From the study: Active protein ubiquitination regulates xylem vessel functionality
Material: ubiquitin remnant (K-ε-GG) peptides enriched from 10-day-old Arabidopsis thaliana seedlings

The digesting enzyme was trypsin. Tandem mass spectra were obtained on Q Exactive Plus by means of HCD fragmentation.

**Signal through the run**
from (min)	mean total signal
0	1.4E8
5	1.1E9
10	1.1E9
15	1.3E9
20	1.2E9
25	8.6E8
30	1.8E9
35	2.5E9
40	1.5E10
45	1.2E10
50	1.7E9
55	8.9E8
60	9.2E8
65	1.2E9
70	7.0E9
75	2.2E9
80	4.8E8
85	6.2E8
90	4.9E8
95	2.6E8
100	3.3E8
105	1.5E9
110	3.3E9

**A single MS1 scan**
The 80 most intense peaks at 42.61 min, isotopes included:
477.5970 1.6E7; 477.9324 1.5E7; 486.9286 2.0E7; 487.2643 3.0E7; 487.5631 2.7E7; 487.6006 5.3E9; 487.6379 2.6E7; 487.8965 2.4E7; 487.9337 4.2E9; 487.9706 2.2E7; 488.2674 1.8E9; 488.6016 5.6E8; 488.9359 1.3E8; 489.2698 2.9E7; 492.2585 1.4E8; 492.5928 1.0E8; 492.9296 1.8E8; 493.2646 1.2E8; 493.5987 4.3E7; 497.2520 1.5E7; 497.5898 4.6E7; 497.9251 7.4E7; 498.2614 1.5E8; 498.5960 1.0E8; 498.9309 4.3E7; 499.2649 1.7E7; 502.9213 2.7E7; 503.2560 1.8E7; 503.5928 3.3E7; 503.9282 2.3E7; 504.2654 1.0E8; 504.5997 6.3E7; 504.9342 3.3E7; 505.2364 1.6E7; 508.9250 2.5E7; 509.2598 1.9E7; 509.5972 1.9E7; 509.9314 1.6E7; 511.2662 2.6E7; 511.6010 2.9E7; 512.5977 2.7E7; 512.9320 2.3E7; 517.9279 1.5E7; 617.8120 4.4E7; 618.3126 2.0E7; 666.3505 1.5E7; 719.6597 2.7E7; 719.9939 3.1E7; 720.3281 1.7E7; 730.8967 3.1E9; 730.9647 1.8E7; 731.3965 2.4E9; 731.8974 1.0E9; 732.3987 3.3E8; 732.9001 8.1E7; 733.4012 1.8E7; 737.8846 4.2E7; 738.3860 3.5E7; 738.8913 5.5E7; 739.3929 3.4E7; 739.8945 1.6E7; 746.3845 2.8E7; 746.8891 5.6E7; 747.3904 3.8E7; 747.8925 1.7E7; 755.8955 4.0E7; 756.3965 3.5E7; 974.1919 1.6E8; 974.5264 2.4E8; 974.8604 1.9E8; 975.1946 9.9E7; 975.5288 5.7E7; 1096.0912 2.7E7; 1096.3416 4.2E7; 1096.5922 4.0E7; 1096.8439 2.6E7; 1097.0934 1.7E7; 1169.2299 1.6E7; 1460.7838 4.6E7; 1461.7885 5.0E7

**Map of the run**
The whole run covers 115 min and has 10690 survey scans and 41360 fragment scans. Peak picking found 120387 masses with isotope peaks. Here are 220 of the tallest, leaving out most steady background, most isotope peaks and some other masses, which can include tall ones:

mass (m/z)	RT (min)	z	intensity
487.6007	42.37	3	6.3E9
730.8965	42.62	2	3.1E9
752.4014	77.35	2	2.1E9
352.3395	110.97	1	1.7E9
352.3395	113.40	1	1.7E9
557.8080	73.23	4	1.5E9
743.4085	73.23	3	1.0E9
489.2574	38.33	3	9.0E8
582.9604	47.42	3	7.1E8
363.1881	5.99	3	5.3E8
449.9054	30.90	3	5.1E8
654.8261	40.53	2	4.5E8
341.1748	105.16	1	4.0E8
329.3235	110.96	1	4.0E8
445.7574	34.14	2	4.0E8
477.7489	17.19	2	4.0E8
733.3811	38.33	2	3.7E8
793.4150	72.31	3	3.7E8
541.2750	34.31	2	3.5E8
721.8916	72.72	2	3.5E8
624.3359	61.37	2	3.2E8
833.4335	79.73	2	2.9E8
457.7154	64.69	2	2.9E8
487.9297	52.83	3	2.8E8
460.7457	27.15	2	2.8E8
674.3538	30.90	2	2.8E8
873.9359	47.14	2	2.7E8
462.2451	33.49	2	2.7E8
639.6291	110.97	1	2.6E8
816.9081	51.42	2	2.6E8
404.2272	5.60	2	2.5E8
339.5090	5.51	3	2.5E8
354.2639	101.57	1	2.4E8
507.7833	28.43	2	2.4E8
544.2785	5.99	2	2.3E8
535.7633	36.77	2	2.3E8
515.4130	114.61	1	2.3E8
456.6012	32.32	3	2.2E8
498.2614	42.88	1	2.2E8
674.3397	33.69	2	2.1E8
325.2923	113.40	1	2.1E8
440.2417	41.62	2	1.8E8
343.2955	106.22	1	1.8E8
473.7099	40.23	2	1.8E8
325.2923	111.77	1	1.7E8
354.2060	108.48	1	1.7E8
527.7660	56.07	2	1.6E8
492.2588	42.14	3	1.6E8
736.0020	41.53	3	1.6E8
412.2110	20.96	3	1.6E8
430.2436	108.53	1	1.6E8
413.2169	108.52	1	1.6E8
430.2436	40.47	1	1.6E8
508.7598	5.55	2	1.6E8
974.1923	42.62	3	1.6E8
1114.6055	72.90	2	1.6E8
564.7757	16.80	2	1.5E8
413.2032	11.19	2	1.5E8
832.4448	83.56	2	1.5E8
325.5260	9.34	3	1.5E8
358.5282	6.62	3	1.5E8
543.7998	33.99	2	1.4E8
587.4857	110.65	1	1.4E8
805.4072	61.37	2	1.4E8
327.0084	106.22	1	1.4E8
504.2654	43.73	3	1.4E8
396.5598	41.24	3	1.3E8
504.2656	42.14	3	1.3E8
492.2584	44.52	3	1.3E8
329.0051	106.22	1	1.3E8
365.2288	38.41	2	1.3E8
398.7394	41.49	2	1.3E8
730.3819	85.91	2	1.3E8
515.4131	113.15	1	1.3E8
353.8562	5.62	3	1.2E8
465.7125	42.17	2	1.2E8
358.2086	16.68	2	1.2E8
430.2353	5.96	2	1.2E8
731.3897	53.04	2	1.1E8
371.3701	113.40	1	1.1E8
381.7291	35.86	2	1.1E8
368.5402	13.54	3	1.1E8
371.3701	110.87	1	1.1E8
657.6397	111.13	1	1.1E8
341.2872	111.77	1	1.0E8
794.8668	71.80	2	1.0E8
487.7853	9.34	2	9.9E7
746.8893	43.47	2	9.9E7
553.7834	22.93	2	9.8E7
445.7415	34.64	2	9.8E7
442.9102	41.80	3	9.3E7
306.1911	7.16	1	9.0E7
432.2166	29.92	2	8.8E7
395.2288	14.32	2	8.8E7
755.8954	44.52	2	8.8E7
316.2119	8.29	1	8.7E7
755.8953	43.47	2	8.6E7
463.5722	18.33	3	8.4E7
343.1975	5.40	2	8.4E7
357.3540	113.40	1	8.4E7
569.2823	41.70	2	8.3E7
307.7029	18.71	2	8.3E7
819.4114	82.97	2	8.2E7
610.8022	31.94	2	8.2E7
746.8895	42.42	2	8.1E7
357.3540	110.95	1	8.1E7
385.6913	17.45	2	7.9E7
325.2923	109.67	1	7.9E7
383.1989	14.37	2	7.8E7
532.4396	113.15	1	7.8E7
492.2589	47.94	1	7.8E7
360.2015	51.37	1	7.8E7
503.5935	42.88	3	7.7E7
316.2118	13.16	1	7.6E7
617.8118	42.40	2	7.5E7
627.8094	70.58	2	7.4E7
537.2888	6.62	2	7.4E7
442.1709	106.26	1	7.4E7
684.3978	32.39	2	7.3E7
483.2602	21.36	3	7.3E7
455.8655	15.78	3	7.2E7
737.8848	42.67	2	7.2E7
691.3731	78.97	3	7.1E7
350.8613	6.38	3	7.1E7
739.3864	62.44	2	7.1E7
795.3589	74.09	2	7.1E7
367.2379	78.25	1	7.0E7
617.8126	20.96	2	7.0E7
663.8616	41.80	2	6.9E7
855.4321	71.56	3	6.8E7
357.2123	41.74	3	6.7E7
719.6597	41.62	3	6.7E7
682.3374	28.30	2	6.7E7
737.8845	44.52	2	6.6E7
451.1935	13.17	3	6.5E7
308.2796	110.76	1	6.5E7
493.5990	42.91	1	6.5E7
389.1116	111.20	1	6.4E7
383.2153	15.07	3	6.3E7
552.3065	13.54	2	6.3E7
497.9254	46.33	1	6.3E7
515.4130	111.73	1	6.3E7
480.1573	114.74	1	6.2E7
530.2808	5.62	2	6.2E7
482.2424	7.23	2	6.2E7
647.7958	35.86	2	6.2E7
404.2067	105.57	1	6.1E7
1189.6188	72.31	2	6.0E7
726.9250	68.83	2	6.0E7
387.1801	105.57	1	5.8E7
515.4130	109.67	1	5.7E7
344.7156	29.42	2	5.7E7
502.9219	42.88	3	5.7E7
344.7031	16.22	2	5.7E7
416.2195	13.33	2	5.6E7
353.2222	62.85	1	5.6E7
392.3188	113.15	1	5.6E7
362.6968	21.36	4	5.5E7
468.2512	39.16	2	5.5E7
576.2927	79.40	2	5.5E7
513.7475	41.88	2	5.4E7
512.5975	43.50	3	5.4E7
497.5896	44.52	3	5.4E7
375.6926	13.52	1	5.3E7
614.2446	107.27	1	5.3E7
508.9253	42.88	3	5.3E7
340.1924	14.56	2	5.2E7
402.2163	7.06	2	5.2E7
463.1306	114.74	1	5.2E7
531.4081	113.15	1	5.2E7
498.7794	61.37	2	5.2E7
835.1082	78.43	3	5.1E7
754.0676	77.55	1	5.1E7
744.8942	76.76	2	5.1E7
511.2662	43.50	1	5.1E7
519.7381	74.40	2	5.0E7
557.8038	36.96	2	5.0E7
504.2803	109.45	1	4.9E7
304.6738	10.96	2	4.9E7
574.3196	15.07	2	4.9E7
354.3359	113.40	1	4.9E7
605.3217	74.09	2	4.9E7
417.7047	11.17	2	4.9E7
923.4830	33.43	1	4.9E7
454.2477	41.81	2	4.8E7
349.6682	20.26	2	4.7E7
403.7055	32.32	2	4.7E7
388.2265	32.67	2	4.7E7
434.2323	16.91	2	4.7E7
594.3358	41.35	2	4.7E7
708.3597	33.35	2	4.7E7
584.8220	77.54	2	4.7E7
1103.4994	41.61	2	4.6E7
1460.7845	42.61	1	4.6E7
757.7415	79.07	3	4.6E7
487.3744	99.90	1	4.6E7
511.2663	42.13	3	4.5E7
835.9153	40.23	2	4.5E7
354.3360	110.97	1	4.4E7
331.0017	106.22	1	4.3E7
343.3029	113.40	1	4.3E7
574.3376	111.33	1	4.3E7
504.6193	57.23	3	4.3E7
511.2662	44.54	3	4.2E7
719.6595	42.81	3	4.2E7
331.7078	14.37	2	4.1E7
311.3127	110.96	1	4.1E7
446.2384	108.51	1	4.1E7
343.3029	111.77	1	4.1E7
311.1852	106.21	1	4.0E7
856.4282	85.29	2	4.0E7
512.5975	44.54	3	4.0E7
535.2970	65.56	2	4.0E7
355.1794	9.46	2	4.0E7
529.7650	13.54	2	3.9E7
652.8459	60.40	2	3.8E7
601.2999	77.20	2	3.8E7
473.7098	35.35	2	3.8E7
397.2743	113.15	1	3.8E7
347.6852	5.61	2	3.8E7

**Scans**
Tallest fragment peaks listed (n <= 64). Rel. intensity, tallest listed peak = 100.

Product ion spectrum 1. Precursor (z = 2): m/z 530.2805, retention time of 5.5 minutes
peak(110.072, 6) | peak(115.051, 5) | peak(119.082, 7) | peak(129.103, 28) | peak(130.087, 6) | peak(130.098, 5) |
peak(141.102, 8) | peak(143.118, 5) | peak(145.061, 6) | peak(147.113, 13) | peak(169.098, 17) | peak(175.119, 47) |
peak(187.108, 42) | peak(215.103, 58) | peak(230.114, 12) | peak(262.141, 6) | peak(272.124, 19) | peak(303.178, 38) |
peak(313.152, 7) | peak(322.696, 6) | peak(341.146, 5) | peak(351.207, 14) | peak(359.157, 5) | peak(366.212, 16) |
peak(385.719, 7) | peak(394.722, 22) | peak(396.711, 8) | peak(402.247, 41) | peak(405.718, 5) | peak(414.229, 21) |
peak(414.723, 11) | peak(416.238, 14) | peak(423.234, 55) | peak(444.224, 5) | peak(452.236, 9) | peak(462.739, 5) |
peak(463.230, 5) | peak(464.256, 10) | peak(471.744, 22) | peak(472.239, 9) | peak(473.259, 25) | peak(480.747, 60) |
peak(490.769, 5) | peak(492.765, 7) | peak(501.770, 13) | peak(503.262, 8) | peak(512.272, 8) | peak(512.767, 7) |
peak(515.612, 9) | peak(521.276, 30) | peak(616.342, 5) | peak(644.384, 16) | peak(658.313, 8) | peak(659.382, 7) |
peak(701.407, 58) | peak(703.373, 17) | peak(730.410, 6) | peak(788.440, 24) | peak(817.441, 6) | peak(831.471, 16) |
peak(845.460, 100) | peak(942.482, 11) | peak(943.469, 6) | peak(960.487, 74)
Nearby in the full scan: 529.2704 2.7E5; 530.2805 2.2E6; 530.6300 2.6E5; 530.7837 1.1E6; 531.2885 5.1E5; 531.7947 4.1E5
Peak identities:
145.061  int(GS)
175.119  y1
187.108  a2
215.103  b2
272.124  b3
303.178  y2
322.696  y4++
341.146  b4-H2O
351.207  y5++
359.157  b4
385.719  y6-H2O++
394.722  y6++
402.247  y3
414.229  y7-H2O++
414.723  y7-NH3++
423.234  y7++
444.224  int(GSGK[GG])
471.744  y8-H2O++
472.239  y8-NH3++
480.747  y8++
521.276  precursor-H2O++
644.384  y4
658.313  b6
701.407  y5
788.440  y6
845.460  y7
942.482  y8-H2O
943.469  y8-NH3
960.487  y8
Best candidate: VDGSGK[GG]VQR (99%)

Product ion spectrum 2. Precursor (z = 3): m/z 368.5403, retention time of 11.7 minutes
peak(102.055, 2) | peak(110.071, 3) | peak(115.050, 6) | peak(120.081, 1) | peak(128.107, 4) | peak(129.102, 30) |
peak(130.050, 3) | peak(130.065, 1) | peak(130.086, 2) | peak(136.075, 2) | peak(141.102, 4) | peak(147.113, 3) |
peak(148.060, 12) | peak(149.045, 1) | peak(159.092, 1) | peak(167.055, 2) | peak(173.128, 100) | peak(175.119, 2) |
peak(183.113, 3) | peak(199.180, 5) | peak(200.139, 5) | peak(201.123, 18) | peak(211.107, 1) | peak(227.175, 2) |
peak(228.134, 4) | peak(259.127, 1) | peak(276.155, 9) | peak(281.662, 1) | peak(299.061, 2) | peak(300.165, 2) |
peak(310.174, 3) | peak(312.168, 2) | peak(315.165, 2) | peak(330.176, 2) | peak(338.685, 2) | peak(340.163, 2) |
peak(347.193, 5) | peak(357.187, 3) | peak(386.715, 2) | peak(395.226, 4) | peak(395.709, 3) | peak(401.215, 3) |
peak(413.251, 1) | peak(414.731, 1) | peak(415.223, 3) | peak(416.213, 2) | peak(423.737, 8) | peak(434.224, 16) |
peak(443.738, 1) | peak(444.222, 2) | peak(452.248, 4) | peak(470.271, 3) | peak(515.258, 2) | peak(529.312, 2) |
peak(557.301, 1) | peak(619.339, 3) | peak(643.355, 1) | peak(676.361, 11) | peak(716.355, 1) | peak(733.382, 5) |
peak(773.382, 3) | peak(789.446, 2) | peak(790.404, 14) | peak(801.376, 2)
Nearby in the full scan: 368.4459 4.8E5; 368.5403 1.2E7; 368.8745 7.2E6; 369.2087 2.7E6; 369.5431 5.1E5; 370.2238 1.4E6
Peak identities:
102.055  imm E
130.050  y1-H2O
148.060  y1
173.128  a2
183.113  b2-H2O
199.180  int(LI-CO)
200.139  int(AK)
201.123  b2
227.175  int(LI)
228.134  int(IN)
259.127  y2-NH3
276.155  y2
312.168  int(K[GG]S-H2O)
330.176  int(K[GG]S)
338.685  y5++
347.193  y3
357.187  int(NK[GG])
395.709  y6++
401.215  int(K[GG]SA)
414.731  b7++
416.213  y4-H2O
434.224  y4
443.738  y7-NH3++
444.222  int(NK[GG]S)
452.248  y7++
470.271  b8-NH3++
515.258  int(NK[GG]SA)
529.312  int(K[GG]SAK)
557.301  int(INK[GG]S)
676.361  y5
773.382  y6-NH3
790.404  y6
Best candidate: SLINK[GG]SAKE (99%)

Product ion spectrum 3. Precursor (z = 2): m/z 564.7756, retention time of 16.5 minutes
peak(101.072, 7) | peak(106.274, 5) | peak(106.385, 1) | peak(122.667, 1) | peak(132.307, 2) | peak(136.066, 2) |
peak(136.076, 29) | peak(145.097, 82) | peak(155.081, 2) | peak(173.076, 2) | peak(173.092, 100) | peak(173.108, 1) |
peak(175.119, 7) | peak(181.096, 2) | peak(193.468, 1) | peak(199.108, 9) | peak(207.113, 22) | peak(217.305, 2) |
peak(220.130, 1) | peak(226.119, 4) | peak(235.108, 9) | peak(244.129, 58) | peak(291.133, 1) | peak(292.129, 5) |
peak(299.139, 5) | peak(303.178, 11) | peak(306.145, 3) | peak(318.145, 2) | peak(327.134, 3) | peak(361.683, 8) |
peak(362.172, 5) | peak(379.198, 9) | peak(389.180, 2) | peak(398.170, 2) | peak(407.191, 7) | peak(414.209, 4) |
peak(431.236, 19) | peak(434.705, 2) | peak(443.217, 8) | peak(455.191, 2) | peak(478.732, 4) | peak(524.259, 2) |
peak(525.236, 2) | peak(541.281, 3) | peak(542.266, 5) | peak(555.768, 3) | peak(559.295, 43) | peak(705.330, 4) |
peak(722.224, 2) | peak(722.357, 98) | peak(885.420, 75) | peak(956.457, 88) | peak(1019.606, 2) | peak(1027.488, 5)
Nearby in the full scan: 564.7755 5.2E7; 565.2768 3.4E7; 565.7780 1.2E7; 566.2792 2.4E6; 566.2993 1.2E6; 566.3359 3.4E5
Peak identities:
101.072  imm Q
136.076  imm Y
145.097  a2
155.081  b2-H2O
173.092  b2
175.119  y1
207.113  int(AY-CO)
226.119  b3-H2O
235.108  int(AY)
244.129  b3
292.129  int(YQ)
299.139  int(YY-CO)
303.178  y3
306.145  int(AAY)
327.134  int(YY)
361.683  y6++
379.198  a4
389.180  b4-H2O
398.170  int(AYY)
407.191  b4
414.209  y4-NH3
431.236  y4
434.705  y7-NH3++
443.217  y7++
455.191  int(YYQ)
478.732  y8++
542.266  y5-NH3
555.768  precursor-H2O++
559.295  y5
705.330  y6-NH3
722.357  y6
885.420  y7
956.457  y8
1027.488  y9
Best candidate: TAAYYQQGAR (99%)

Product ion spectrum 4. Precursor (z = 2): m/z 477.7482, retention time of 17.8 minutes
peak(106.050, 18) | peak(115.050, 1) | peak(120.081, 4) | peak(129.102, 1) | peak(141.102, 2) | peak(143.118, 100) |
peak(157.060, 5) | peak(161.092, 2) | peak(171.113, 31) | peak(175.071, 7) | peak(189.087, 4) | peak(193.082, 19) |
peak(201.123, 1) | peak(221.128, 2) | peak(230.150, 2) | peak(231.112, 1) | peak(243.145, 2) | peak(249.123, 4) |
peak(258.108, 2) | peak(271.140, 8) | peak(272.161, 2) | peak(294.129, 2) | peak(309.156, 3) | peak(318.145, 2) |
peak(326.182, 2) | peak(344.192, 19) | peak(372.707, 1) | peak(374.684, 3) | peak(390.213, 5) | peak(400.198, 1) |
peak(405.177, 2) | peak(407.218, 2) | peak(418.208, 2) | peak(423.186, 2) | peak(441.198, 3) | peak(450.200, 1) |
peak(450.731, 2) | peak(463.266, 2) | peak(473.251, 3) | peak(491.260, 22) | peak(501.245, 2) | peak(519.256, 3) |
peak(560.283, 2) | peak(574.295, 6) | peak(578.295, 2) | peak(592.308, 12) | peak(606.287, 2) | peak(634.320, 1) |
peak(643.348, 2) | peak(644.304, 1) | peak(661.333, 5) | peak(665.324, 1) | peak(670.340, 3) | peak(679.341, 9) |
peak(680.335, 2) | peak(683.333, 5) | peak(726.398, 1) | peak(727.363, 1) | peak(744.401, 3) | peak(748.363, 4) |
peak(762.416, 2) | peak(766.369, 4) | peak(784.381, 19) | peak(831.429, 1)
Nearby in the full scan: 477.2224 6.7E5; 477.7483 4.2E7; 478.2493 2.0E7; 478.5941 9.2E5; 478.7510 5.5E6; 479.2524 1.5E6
Peak identities:
106.050  y1
120.081  imm F
143.118  a2
161.092  int(TS-CO)
171.113  b2
175.071  y2-H2O
189.087  int(TS)
193.082  y2
201.123  int(VT)
221.128  int(FT-CO)
231.112  int(FT-H2O)
249.123  int(FT)
272.161  b3
294.129  y3
326.182  int(TK[GG]-H2O)
344.192  int(TK[GG])
372.707  b6-H2O++
390.213  int(K[GG]F)
423.186  y4-H2O
441.198  y4
473.251  int(TK[GG]F-H2O)
491.260  int(TK[GG]F)
578.295  int(K[GG]FTS)
592.308  int(TK[GG]FT)
643.348  b5-H2O
665.324  y5-H2O
683.333  y5
744.401  b6-H2O
762.416  b6
766.369  y6-H2O
784.381  y6
831.429  b7-H2O
Best candidate: AVTK[GG]FTSS (99%)

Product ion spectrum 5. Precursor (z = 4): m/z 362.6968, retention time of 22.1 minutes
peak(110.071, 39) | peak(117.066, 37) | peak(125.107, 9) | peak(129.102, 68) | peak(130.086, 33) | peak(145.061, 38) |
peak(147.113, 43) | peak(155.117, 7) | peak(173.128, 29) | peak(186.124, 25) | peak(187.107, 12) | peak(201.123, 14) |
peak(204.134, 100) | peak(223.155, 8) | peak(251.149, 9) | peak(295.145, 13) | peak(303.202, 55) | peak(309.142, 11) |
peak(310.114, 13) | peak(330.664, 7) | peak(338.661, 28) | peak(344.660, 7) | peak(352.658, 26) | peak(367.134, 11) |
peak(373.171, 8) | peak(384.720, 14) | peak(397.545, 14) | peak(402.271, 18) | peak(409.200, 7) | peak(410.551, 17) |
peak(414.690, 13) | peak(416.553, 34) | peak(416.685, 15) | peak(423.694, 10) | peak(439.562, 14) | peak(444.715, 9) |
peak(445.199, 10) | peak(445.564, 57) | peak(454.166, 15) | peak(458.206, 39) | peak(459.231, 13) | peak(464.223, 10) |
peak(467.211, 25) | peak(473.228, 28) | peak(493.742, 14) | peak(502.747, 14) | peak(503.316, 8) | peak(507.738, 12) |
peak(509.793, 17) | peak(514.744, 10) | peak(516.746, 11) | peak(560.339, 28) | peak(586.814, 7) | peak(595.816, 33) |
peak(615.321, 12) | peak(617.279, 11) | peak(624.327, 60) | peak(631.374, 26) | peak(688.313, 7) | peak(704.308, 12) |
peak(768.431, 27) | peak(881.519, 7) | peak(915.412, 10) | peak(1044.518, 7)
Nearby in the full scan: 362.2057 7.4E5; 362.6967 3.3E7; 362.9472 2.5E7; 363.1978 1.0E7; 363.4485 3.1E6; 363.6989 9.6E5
Peak identities:
110.071  imm H
117.066  int(SG-CO)
129.102  y1-H2O
130.086  y1-NH3
145.061  int(SG)
147.113  y1
173.128  a2
186.124  y2-H2O
187.107  y2-NH3
201.123  b2
204.134  y2
223.155  int(HI-CO)
251.149  int(HI)
303.202  y3
310.114  int(GDH)
367.134  int(GGDH)
384.720  y8++
397.545  y12+++
402.271  y4
409.200  b8++
416.553  y13+++
444.715  b9++
445.564  y14+++
464.223  b10-H2O++
473.228  b10++
503.316  y5
509.793  y10++
514.744  b11-H2O++
560.339  y6
586.814  y12-H2O++
595.816  y12++
615.321  y13-H2O++
624.327  y13++
631.374  y7
768.431  y8
881.519  y9
Best candidate: LSGGDHIHAGTVVGK (99%)

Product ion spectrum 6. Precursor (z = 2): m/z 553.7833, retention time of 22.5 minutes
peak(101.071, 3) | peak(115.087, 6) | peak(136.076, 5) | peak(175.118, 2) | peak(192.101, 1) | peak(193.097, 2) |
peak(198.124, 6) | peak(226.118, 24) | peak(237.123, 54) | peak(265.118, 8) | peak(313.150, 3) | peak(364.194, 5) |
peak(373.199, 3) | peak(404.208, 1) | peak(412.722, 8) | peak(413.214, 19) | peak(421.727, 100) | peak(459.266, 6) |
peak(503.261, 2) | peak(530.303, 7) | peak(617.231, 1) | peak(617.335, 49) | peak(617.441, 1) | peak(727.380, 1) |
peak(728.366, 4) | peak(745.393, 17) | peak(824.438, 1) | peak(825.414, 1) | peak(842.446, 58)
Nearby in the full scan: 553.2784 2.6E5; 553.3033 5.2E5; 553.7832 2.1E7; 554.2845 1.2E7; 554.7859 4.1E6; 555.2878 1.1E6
Peak identities:
101.071  imm Q
136.076  imm Y
175.118  y1
198.124  int(PQ-CO)
226.118  int(PQ)
237.123  a2
265.118  b2
313.150  int(PQS)
364.194  y7-H2O++
373.199  y7++
412.722  y8-H2O++
413.214  y8-NH3++
421.727  y8++
459.266  y4
503.261  y9++
530.303  y5
617.335  y6
727.380  y7-H2O
728.366  y7-NH3
745.393  y7
824.438  y8-H2O
825.414  y8-NH3
842.446  y8
Best candidate: TYPQSAGNIR (99%)

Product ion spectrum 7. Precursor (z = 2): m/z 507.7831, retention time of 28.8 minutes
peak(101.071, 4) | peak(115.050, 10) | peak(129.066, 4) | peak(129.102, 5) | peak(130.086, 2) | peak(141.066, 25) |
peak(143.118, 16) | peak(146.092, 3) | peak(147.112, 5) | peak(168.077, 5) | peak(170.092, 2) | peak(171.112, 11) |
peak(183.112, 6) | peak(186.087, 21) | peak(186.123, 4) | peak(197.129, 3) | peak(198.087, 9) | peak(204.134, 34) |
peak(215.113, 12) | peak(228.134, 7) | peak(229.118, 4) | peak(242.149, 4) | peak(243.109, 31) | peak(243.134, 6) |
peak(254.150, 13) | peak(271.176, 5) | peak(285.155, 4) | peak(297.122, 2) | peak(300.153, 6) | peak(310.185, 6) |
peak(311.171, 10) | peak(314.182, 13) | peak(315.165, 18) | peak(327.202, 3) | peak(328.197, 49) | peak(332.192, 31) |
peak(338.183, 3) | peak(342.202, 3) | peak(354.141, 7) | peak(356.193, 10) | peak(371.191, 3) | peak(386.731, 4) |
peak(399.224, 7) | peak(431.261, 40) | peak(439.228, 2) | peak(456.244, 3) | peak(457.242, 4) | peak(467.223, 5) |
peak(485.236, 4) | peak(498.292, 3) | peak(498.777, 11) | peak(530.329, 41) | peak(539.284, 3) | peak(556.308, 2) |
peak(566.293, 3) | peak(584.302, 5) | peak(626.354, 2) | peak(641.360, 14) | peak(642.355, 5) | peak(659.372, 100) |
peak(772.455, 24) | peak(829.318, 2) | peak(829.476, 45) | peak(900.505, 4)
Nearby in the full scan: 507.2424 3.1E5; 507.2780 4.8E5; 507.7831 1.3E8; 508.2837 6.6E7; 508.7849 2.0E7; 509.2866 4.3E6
Peak identities:
101.071  imm Q
115.050  b2
129.066  int(GA)
129.102  y1-H2O
130.086  y1-NH3
143.118  int(GL-CO)
147.112  y1
168.077  b3-H2O
171.112  int(GL)
186.087  b3
186.123  y2-H2O
204.134  y2
215.113  a4
228.134  int(VQ)
229.118  int(EV)
242.149  int(AGL)
243.109  b4
243.134  int(LE)
285.155  int(VQG)
300.153  int(GLE)
314.182  y3-H2O
315.165  y3-NH3
327.202  int(VVQ)
328.197  a5
332.192  y3
338.183  b5-H2O
342.202  int(LEV)
356.193  b5
371.191  int(AGLE)
386.731  y7++
399.224  int(GLEV)
431.261  y4
456.244  int(EVVQ)
457.242  a6
467.223  b6-H2O
485.236  b6
498.777  precursor-H2O++
530.329  y5
556.308  a7
566.293  b7-H2O
584.302  b7
641.360  y6-H2O
659.372  y6
772.455  y7
829.476  y8
Best candidate: GGAGLEVVQGK (99%)

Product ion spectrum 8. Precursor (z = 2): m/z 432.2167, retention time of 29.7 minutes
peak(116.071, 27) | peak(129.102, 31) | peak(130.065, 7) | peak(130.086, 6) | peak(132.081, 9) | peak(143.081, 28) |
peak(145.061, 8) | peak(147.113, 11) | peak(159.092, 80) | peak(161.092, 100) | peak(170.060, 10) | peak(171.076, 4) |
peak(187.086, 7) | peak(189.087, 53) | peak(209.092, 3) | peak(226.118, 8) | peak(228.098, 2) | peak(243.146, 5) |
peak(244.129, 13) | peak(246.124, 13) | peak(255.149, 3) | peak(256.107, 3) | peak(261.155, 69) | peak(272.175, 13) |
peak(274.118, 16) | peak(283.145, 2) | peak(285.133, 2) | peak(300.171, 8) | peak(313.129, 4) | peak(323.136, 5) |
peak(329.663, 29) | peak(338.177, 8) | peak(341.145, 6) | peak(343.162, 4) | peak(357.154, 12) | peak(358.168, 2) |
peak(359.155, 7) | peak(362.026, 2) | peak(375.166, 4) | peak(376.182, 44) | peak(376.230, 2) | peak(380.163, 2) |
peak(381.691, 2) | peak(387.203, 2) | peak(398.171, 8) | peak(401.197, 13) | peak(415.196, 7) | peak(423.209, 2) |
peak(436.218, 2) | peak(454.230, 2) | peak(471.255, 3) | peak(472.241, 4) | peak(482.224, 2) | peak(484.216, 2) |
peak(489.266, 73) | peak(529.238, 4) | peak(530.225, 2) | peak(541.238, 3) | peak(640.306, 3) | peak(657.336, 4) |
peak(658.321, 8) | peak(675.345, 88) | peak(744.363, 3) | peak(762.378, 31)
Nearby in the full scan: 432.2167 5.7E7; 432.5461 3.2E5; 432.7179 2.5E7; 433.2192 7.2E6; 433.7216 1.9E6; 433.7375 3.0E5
Peak identities:
129.102  y1-H2O
130.086  y1-NH3
147.113  y1
159.092  imm W
161.092  a2
171.076  b2-H2O
189.087  b2
243.146  y2-H2O
244.129  y2-NH3
246.124  int(SW-CO)
256.107  int(SW-H2O)
261.155  y2
272.175  int(WL-CO)
274.118  int(SW)
300.171  int(WL)
329.663  y5-NH3++
338.177  y5++
343.162  int(LDN)
357.154  b3-H2O
358.168  y3-H2O
359.155  y3-NH3
375.166  b3
376.182  y3
381.691  y6++
387.203  int(SWL)
415.196  int(WLD)
423.209  precursor-H2O++
471.255  y4-H2O
472.241  y4-NH3
489.266  y4
529.238  int(WLDN)
657.336  y5-H2O
658.321  y5-NH3
675.345  y5
744.363  y6-H2O
762.378  y6
Best candidate: TSWLDNK (99%)

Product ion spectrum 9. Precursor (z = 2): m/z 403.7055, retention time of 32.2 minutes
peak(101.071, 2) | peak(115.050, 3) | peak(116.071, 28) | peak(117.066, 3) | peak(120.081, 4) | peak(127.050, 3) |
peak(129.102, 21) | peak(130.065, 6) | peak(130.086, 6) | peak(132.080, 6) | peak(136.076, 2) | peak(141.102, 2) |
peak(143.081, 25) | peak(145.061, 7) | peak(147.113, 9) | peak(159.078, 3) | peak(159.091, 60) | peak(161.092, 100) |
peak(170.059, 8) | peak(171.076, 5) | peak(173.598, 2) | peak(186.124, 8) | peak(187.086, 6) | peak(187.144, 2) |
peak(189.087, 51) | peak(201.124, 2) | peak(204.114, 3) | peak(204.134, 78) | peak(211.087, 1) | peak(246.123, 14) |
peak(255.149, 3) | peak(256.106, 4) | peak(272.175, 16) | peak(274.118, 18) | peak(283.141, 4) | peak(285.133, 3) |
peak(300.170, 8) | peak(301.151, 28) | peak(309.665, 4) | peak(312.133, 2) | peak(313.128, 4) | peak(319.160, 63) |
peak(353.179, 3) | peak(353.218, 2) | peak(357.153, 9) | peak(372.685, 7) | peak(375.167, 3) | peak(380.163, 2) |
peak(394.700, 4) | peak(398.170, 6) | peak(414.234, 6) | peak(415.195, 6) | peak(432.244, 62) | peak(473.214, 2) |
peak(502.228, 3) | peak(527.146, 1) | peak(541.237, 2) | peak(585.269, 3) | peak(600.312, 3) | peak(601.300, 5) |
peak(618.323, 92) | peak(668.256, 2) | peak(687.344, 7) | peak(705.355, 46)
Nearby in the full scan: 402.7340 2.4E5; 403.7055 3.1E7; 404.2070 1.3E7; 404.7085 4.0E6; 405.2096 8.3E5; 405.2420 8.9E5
Peak identities:
129.102  y1-H2O
130.086  y1-NH3
147.113  y1
159.091  imm W
161.092  a2
171.076  b2-H2O
186.124  y2-H2O
189.087  b2
204.134  y2
246.123  int(SW-CO)
256.106  int(SW-H2O)
272.175  int(WL-CO)
274.118  int(SW)
300.170  int(WL)
301.151  y3-H2O
309.665  y5++
319.160  y3
353.179  y6++
357.153  b3-H2O
375.167  b3
394.700  precursor-H2O++
414.234  y4-H2O
415.195  int(WLD)
432.244  y4
502.228  int(SWLD)
585.269  b5-H2O
600.312  y5-H2O
601.300  y5-NH3
618.323  y5
687.344  y6-H2O
705.355  y6
Best candidate: TSWLDGK (99%)

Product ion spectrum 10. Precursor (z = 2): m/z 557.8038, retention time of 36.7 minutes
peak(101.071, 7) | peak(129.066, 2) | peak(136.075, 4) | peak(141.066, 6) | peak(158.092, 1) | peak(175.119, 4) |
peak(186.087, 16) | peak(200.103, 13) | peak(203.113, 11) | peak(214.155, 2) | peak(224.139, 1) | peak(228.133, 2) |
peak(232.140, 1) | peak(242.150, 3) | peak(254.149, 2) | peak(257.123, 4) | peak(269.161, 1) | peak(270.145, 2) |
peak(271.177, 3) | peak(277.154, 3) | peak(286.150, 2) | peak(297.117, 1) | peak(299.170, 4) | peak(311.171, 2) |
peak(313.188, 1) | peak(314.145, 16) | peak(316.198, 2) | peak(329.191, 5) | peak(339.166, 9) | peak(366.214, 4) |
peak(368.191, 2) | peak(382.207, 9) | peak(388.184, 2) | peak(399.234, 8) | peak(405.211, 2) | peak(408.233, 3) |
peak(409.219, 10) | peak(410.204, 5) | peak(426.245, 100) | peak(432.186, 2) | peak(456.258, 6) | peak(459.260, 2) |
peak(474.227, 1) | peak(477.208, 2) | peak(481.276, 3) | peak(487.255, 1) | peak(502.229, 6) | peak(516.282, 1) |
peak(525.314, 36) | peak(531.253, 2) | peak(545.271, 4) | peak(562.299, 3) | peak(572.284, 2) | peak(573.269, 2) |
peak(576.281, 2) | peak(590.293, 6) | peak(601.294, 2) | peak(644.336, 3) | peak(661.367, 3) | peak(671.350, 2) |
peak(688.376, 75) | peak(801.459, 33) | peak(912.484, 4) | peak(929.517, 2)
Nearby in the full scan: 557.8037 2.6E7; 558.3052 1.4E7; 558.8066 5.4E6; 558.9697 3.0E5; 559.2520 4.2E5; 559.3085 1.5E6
Peak identities:
101.071  imm Q
129.066  int(GA)
136.075  imm Y
158.092  a3
175.119  y1
186.087  b3
200.103  int(AQ)
214.155  int(QL-CO)
232.140  y2
242.150  int(QL)
257.123  int(GAQ)
277.154  int(LY)
286.150  a4
297.117  b4-NH3
313.188  int(AQL)
314.145  b4
329.191  y3
405.211  int(QLY)
408.233  y4-H2O
409.219  b5-H2O
410.204  b5-NH3
426.245  y4
525.314  y5
562.299  a6
572.284  b6-H2O
573.269  b6-NH3
590.293  b6
671.350  b7-H2O
688.376  y6
801.459  y7
912.484  y8-NH3
929.517  y8
Best candidate: GGAQLYVPPGR (99%)

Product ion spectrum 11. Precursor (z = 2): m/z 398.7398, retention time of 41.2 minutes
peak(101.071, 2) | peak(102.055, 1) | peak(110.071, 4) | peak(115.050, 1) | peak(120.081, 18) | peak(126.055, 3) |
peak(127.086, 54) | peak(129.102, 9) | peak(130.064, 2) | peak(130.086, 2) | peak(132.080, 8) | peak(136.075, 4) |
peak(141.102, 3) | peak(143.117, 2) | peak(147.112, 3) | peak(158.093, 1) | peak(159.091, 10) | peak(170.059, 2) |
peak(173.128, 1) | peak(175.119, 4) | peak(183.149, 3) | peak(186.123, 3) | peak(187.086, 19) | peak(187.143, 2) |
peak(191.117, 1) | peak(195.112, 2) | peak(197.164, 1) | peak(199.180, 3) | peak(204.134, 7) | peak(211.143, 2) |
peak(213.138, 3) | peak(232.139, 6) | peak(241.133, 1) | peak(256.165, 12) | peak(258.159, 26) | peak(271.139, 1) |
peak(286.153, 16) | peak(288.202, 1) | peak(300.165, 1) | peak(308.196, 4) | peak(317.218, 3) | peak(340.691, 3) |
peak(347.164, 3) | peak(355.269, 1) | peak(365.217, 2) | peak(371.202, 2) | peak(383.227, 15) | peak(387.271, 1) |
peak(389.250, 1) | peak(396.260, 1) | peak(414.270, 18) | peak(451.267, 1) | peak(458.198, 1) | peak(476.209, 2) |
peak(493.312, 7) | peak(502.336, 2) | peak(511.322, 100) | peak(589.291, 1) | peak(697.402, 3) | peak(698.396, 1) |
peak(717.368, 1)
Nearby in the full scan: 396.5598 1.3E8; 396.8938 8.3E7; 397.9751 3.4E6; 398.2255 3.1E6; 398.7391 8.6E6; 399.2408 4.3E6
Peak identities:
129.102  y1-H2O
130.086  y1-NH3
147.112  y1
159.091  imm W
183.149  int(PI-CO)
186.123  y2-H2O
195.112  int(PP)
204.134  y2
211.143  int(PI)
256.165  y5++
258.159  a2
286.153  b2
308.196  int(PPI)
317.218  y3
340.691  y6-NH3++
365.217  int(PPIG)
396.260  y4-H2O
414.270  y4
511.322  y5
697.402  y6
Best candidate: VWPPIGK (99%)

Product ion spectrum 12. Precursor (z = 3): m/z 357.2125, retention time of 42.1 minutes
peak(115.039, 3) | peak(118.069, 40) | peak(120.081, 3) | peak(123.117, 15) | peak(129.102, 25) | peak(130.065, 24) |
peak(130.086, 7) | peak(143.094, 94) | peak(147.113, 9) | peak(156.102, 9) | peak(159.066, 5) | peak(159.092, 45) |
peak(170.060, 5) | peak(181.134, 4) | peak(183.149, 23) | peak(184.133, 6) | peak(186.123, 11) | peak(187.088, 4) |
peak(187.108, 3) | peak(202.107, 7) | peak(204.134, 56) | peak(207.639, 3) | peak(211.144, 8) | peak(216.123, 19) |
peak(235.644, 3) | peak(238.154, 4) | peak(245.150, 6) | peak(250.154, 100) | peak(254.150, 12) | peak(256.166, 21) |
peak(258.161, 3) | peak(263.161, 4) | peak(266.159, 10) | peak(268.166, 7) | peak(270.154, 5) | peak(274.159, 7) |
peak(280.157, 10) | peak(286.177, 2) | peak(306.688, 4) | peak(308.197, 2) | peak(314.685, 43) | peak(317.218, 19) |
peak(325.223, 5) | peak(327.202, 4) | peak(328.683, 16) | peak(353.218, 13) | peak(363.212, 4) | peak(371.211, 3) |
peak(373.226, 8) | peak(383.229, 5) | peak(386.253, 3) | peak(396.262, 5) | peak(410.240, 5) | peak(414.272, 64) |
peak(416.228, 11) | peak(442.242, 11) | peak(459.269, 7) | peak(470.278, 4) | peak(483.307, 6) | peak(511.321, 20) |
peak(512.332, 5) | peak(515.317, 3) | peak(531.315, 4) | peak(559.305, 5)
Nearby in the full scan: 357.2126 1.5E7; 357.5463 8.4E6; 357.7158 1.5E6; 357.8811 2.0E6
Peak identities:
129.102  y1-H2O
130.086  y1-NH3
147.113  y1
159.092  imm W
186.123  y2-H2O
187.108  y2-NH3
204.134  y2
207.639  y4++
235.644  b4++
268.166  int(PLG)
317.218  y3
328.683  b5++
396.262  y4-H2O
414.272  y4
470.278  b4
Best candidate: GGLK[GG]WPLGK (90%)

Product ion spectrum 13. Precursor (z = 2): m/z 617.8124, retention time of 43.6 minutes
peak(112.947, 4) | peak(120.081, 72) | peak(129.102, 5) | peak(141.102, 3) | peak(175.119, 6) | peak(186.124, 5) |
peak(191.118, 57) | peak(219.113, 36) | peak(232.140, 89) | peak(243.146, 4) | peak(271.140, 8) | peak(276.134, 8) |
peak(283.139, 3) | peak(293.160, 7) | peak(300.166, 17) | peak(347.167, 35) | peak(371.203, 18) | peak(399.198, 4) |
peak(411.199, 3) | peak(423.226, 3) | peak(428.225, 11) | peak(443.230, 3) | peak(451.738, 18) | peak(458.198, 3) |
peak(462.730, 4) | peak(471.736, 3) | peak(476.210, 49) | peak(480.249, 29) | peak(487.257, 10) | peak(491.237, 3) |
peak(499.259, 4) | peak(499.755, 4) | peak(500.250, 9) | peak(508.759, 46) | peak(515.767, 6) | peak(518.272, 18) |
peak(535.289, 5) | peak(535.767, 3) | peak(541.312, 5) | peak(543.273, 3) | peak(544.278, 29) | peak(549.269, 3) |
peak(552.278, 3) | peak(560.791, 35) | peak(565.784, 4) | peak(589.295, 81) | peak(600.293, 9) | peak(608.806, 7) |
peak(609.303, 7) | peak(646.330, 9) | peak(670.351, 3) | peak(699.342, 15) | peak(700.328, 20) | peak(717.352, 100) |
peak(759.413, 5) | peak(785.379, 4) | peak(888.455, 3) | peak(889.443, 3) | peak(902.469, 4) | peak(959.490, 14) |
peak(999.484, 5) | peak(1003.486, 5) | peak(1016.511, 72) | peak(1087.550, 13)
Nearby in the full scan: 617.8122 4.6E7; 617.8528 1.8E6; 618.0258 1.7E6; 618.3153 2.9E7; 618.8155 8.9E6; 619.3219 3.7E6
Peak identities:
120.081  imm F
175.119  y1
191.118  a2
219.113  b2
232.140  y2
276.134  b3
300.166  int(GK[GG])
347.167  y3
371.203  b6-H2O++
428.225  int(GK[GG]Q)
458.198  y4-H2O
471.736  y7-NH3++
476.210  y4
480.249  y7++
499.259  int(AGK[GG]Q)
499.755  y8-H2O++
500.250  y8-NH3++
508.759  y8++
518.272  b4
535.767  y9-NH3++
541.312  int(GK[GG]QL)
544.278  y9++
589.295  y5
608.806  precursor-H2O++
609.303  precursor-NH3++
646.330  b5
699.342  y6-H2O
700.328  y6-NH3
717.352  y6
759.413  b6
888.455  b7
959.490  y7
999.484  y8-NH3
1003.486  b8
1016.511  y8
1087.550  y9
Best candidate: FAGK[GG]QLEDGR (99%)

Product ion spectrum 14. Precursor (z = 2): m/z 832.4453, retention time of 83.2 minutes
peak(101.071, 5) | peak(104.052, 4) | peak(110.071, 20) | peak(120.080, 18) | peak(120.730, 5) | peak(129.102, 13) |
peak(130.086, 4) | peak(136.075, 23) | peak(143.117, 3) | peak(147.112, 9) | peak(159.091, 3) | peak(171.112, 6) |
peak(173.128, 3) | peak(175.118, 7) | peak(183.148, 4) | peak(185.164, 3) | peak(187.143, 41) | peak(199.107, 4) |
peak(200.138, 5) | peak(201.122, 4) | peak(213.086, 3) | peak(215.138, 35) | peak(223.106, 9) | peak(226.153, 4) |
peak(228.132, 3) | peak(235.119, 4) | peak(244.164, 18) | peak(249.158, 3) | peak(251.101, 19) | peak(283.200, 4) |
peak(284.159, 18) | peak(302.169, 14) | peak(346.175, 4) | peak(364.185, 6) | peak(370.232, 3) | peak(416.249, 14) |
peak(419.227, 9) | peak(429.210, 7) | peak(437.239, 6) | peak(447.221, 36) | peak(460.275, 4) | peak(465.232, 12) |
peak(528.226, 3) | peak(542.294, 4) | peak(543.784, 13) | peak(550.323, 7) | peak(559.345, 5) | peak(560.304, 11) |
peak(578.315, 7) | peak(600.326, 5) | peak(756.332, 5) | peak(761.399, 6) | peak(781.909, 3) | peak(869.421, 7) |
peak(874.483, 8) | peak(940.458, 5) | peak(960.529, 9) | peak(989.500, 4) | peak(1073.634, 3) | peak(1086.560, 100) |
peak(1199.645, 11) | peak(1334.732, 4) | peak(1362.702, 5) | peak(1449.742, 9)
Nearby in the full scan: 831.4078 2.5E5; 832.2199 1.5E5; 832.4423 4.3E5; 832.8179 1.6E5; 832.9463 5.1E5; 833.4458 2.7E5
Peak identities:
104.052  imm M
120.080  imm F
129.102  y1-H2O
130.086  y1-NH3
147.112  y1
171.112  a2
199.107  b2
302.169  y3-NH3
416.249  y4
781.909  y16++
960.529  y10
1334.732  y14
Best candidate: TPMGGFLGSLSSLPATK (90%)

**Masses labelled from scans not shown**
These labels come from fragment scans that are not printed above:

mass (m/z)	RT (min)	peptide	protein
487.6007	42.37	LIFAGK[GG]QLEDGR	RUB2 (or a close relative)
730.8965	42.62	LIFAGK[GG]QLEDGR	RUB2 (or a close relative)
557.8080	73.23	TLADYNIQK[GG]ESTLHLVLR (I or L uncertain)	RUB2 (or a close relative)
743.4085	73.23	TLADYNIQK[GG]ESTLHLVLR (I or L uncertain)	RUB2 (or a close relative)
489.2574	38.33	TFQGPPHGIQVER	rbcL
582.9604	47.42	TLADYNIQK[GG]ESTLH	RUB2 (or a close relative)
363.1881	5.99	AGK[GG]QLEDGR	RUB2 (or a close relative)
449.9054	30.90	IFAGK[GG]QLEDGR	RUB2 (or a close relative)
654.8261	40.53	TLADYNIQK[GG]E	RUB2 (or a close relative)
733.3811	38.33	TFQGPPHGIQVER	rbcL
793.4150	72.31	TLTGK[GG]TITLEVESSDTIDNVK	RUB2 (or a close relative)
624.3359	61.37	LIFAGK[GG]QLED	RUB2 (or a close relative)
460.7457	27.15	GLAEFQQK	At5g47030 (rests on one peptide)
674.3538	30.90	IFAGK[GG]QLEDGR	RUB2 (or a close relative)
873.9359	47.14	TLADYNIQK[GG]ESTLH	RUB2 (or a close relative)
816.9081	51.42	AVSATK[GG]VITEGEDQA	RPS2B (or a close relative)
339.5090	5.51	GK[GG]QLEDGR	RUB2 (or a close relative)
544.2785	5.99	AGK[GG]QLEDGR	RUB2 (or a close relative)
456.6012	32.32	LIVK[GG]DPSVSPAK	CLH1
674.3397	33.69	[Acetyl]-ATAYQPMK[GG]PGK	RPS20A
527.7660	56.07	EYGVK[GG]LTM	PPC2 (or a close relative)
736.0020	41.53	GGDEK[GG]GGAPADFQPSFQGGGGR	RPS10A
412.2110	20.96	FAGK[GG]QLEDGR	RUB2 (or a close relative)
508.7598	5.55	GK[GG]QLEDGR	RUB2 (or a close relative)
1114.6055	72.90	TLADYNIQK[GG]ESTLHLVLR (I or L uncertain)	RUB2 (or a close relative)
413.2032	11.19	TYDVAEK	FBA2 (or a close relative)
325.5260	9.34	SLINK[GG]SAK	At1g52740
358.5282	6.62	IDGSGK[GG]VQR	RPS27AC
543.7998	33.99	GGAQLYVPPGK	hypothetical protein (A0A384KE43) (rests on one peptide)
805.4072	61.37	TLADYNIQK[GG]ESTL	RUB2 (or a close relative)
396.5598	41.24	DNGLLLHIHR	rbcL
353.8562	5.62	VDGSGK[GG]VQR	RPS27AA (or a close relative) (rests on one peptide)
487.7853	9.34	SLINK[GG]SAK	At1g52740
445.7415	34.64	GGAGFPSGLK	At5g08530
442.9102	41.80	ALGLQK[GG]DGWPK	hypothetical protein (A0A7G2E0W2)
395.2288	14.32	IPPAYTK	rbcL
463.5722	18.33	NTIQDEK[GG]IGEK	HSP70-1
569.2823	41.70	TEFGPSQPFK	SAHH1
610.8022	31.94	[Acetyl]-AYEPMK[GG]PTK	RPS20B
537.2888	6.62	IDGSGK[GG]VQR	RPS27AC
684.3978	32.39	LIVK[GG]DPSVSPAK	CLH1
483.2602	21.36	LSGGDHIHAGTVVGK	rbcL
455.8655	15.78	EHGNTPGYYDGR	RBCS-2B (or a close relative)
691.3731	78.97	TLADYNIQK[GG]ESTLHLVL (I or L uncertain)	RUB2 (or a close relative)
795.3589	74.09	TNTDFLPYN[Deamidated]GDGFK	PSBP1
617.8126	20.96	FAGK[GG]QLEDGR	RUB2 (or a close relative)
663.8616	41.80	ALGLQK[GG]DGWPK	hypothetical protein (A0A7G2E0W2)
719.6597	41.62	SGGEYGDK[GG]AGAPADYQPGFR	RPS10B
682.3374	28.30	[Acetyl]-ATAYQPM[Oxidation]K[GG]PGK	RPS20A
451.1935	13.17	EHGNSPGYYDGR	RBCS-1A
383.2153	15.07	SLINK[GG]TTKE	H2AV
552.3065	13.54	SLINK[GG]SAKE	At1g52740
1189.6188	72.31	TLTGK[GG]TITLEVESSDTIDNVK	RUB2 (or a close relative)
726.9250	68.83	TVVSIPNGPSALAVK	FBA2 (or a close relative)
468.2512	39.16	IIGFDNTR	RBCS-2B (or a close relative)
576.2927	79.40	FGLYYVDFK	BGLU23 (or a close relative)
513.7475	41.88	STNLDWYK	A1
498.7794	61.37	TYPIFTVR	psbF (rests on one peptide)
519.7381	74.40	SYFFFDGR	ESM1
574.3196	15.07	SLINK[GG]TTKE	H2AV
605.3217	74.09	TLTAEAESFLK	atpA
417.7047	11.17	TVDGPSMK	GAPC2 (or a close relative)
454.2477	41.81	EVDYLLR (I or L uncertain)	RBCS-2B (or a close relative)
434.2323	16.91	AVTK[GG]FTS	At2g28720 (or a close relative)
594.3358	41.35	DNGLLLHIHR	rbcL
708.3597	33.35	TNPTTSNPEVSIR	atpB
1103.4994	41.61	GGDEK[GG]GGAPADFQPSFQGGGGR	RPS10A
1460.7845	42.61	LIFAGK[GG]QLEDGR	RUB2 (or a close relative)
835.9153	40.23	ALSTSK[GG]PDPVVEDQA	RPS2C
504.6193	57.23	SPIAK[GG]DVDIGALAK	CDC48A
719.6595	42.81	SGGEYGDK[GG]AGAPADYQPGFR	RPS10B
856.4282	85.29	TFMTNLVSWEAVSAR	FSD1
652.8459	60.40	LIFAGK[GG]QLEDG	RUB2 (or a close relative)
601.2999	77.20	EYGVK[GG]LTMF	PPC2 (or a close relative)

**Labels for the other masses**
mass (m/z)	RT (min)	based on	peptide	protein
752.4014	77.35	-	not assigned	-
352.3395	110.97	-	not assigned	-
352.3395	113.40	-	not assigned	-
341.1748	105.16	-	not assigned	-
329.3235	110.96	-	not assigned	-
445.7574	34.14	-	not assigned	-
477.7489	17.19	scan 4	AVTK[GG]FTSS	At2g28720 (or a close relative)
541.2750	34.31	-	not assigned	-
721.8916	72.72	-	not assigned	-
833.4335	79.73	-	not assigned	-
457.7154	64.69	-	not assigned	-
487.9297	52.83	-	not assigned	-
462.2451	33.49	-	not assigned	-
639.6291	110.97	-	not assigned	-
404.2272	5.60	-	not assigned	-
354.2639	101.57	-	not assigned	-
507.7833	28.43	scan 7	GGAGLEVVQGK	NSP1 (or a close relative)
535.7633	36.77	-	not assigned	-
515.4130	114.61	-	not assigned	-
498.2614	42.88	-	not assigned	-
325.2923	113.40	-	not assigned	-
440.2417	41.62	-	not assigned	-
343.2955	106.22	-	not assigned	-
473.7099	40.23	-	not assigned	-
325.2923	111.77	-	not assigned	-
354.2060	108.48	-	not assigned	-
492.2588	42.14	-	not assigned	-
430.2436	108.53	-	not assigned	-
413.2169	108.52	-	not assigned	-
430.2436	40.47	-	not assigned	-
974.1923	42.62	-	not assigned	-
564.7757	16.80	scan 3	TAAYYQQGAR	FBA2 (or a close relative)
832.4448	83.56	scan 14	TPMGGFLGSLSSLPATK	ACCT2
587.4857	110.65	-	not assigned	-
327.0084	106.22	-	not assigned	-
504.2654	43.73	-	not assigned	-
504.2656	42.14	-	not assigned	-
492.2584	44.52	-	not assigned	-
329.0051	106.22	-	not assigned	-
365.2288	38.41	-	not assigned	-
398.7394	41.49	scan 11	VWPPIGK	RBCS-2B (or a close relative)
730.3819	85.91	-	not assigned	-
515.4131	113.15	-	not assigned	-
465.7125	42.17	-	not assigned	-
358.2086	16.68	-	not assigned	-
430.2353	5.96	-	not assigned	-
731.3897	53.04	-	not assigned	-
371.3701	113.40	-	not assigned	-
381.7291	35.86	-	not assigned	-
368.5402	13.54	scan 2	SLINK[GG]SAKE	At1g52740
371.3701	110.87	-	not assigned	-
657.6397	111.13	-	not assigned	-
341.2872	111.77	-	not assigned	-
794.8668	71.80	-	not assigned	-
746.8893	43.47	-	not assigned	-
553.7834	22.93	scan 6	TYPQSAGNIR	ELF5A-2
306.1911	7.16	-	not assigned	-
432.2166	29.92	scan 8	TSWLDNK	CYP20-3
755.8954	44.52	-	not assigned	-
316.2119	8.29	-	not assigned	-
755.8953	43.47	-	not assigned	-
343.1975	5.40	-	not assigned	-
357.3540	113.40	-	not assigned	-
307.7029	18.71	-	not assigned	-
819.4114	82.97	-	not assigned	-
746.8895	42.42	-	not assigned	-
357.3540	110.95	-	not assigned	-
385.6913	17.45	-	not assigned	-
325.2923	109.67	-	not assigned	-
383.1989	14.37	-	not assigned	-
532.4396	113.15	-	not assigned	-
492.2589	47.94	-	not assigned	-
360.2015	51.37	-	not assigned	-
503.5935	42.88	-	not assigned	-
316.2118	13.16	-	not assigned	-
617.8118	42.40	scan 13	FAGK[GG]QLEDGR	RUB2 (or a close relative)
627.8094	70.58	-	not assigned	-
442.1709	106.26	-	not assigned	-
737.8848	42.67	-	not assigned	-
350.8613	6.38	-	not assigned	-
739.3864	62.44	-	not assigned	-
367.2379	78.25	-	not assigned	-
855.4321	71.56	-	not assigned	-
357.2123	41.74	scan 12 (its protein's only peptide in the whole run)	GGLK[GG]WPLGK	DUF7903 domain-containing protein (A0A654FGS6) (rests on one peptide)
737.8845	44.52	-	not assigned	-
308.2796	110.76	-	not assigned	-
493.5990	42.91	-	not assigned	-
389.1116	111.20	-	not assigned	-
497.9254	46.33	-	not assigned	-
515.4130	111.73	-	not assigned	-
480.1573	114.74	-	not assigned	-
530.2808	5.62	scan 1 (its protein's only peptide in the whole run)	VDGSGK[GG]VQR	RPS27AA (or a close relative) (rests on one peptide)
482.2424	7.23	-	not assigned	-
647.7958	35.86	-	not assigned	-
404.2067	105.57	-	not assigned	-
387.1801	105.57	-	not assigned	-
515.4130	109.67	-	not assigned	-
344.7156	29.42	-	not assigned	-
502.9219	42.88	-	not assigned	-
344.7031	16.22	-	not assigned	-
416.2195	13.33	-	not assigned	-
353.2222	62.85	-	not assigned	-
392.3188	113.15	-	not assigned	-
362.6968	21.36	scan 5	LSGGDHIHAGTVVGK	rbcL
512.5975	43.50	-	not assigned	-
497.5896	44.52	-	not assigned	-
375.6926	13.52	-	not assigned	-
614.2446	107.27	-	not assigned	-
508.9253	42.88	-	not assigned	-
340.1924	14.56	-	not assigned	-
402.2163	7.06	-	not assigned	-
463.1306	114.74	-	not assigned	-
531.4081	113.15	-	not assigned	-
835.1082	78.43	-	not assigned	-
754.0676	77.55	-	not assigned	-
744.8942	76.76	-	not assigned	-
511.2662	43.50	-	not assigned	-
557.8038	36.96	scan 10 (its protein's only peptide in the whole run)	GGAQLYVPPGR	Pectin lyase-like superfamily protein (Q8RX04) (rests on one peptide)
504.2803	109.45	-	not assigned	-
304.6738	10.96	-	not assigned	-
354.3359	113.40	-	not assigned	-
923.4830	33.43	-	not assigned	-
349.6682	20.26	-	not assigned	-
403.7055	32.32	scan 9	TSWLDGK	CYP18-4 (or a close relative)
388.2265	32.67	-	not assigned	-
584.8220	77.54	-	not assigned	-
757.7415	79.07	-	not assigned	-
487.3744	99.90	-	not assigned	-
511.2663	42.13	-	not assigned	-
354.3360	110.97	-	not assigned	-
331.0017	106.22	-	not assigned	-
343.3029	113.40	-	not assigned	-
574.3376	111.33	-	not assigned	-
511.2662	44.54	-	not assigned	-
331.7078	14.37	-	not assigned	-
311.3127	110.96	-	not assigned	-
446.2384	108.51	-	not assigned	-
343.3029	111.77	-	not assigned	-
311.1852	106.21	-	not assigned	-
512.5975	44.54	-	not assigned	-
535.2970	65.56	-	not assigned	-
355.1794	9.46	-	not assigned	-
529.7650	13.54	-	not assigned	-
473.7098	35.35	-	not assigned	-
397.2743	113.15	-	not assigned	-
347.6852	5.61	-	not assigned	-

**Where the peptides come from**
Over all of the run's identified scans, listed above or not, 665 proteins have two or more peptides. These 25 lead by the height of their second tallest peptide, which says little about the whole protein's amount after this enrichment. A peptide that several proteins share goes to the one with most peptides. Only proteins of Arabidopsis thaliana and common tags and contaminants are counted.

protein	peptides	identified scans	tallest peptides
Ubiquitin-NEDD8-like protein RUB2 (RUB2, Q8RUC6) (or a close relative)	56	1111	6.3E9 1.5E9 7.1E8
Ribulose bisphosphate carboxylase large chain (rbcL, O03042)	20	160	9.0E8 2.0E8 1.3E8
Fructose-bisphosphate aldolase 2, chloroplastic (FBA2, Q944G9)	8	27	1.5E8 1.5E8 6.0E7
Probable histone H2A variant 3 (At1g52740, Q9C944)	2	21	1.5E8 1.1E8
Heat shock 70 kDa protein 1 (HSP70-1, P22953)	23	108	8.4E7 7.4E7 3.4E7
Ribulose bisphosphate carboxylase small subunit 2B, chloroplastic (RBCS-2B, P10797) (or a close relative)	6	21	1.3E8 7.2E7 5.5E7
Elongation factor 1-alpha 1 (A1, P0DH99)	19	304	5.4E7 4.8E7 2.1E7
Histone H2B.3 (At2g28720, Q9SI96) (or a close relative)	2	5	4.0E8 4.7E7
Phosphoenolpyruvate carboxylase 2 (PPC2, Q5GM68)	16	209	1.6E8 3.8E7 2.5E7
Small ribosomal subunit protein uS10z/uS10x (RPS20A, P49200)	4	118	2.1E8 3.3E7 1.6E7
Cell division control protein 48 homolog A (CDC48A, P54609)	18	81	4.3E7 3.2E7 2.7E7
ATP synthase subunit beta, chloroplastic (atpB, P19366)	16	35	4.7E7 3.2E7 1.1E7
Catalase-3 (CAT3, Q42547)	14	36	3.3E7 3.1E7 8.5E6
Glyceraldehyde-3-phosphate dehydrogenase GAPC2, cytosolic (GAPC2, Q9FX54)	22	104	4.9E7 2.6E7 2.0E7
Transketolase-1, chloroplastic (TKL-1, Q8RWV0)	10	47	3.3E7 2.6E7 1.0E7
5-methyltetrahydropteroyltriglutamate--homocysteine methyltransferase 1 (MS1, O50008)	36	164	3.3E7 2.3E7 1.5E7
S-adenosylmethionine synthase 3 (METK3, Q9SJL8)	12	40	3.5E7 2.3E7 2.2E7
Small ribosomal subunit protein uS5y/uS5u/uS5v (RPS2B, Q93VB8) (or a close relative)	9	37	2.6E8 2.3E7 1.9E7
ADP,ATP carrier protein 1, mitochondrial (AAC1, P31167)	5	16	2.5E7 2.3E7 6.1E6
ATP synthase subunit alpha, chloroplastic (atpA, P56757)	7	19	4.9E7 2.2E7 2.9E6
Histone H2A variant 1 (H2AV, O23628)	2	17	6.3E7 1.9E7
Small ribosomal subunit protein uS5x (RPS2C, P49688)	5	33	4.5E7 1.7E7 6.3E6
hypothetical protein (AT9943_LOCUS759, A0A5S9TFP6)	4	15	2.5E7 1.7E7 4.3E6
Chaperonin 60 subunit alpha 1, chloroplastic (CPN60A1, P21238)	7	9	1.7E7 1.6E7 3.1E6
Lipoxygenase 2, chloroplastic (LOX2, P38418)	21	94	1.6E7 1.5E7 7.8E6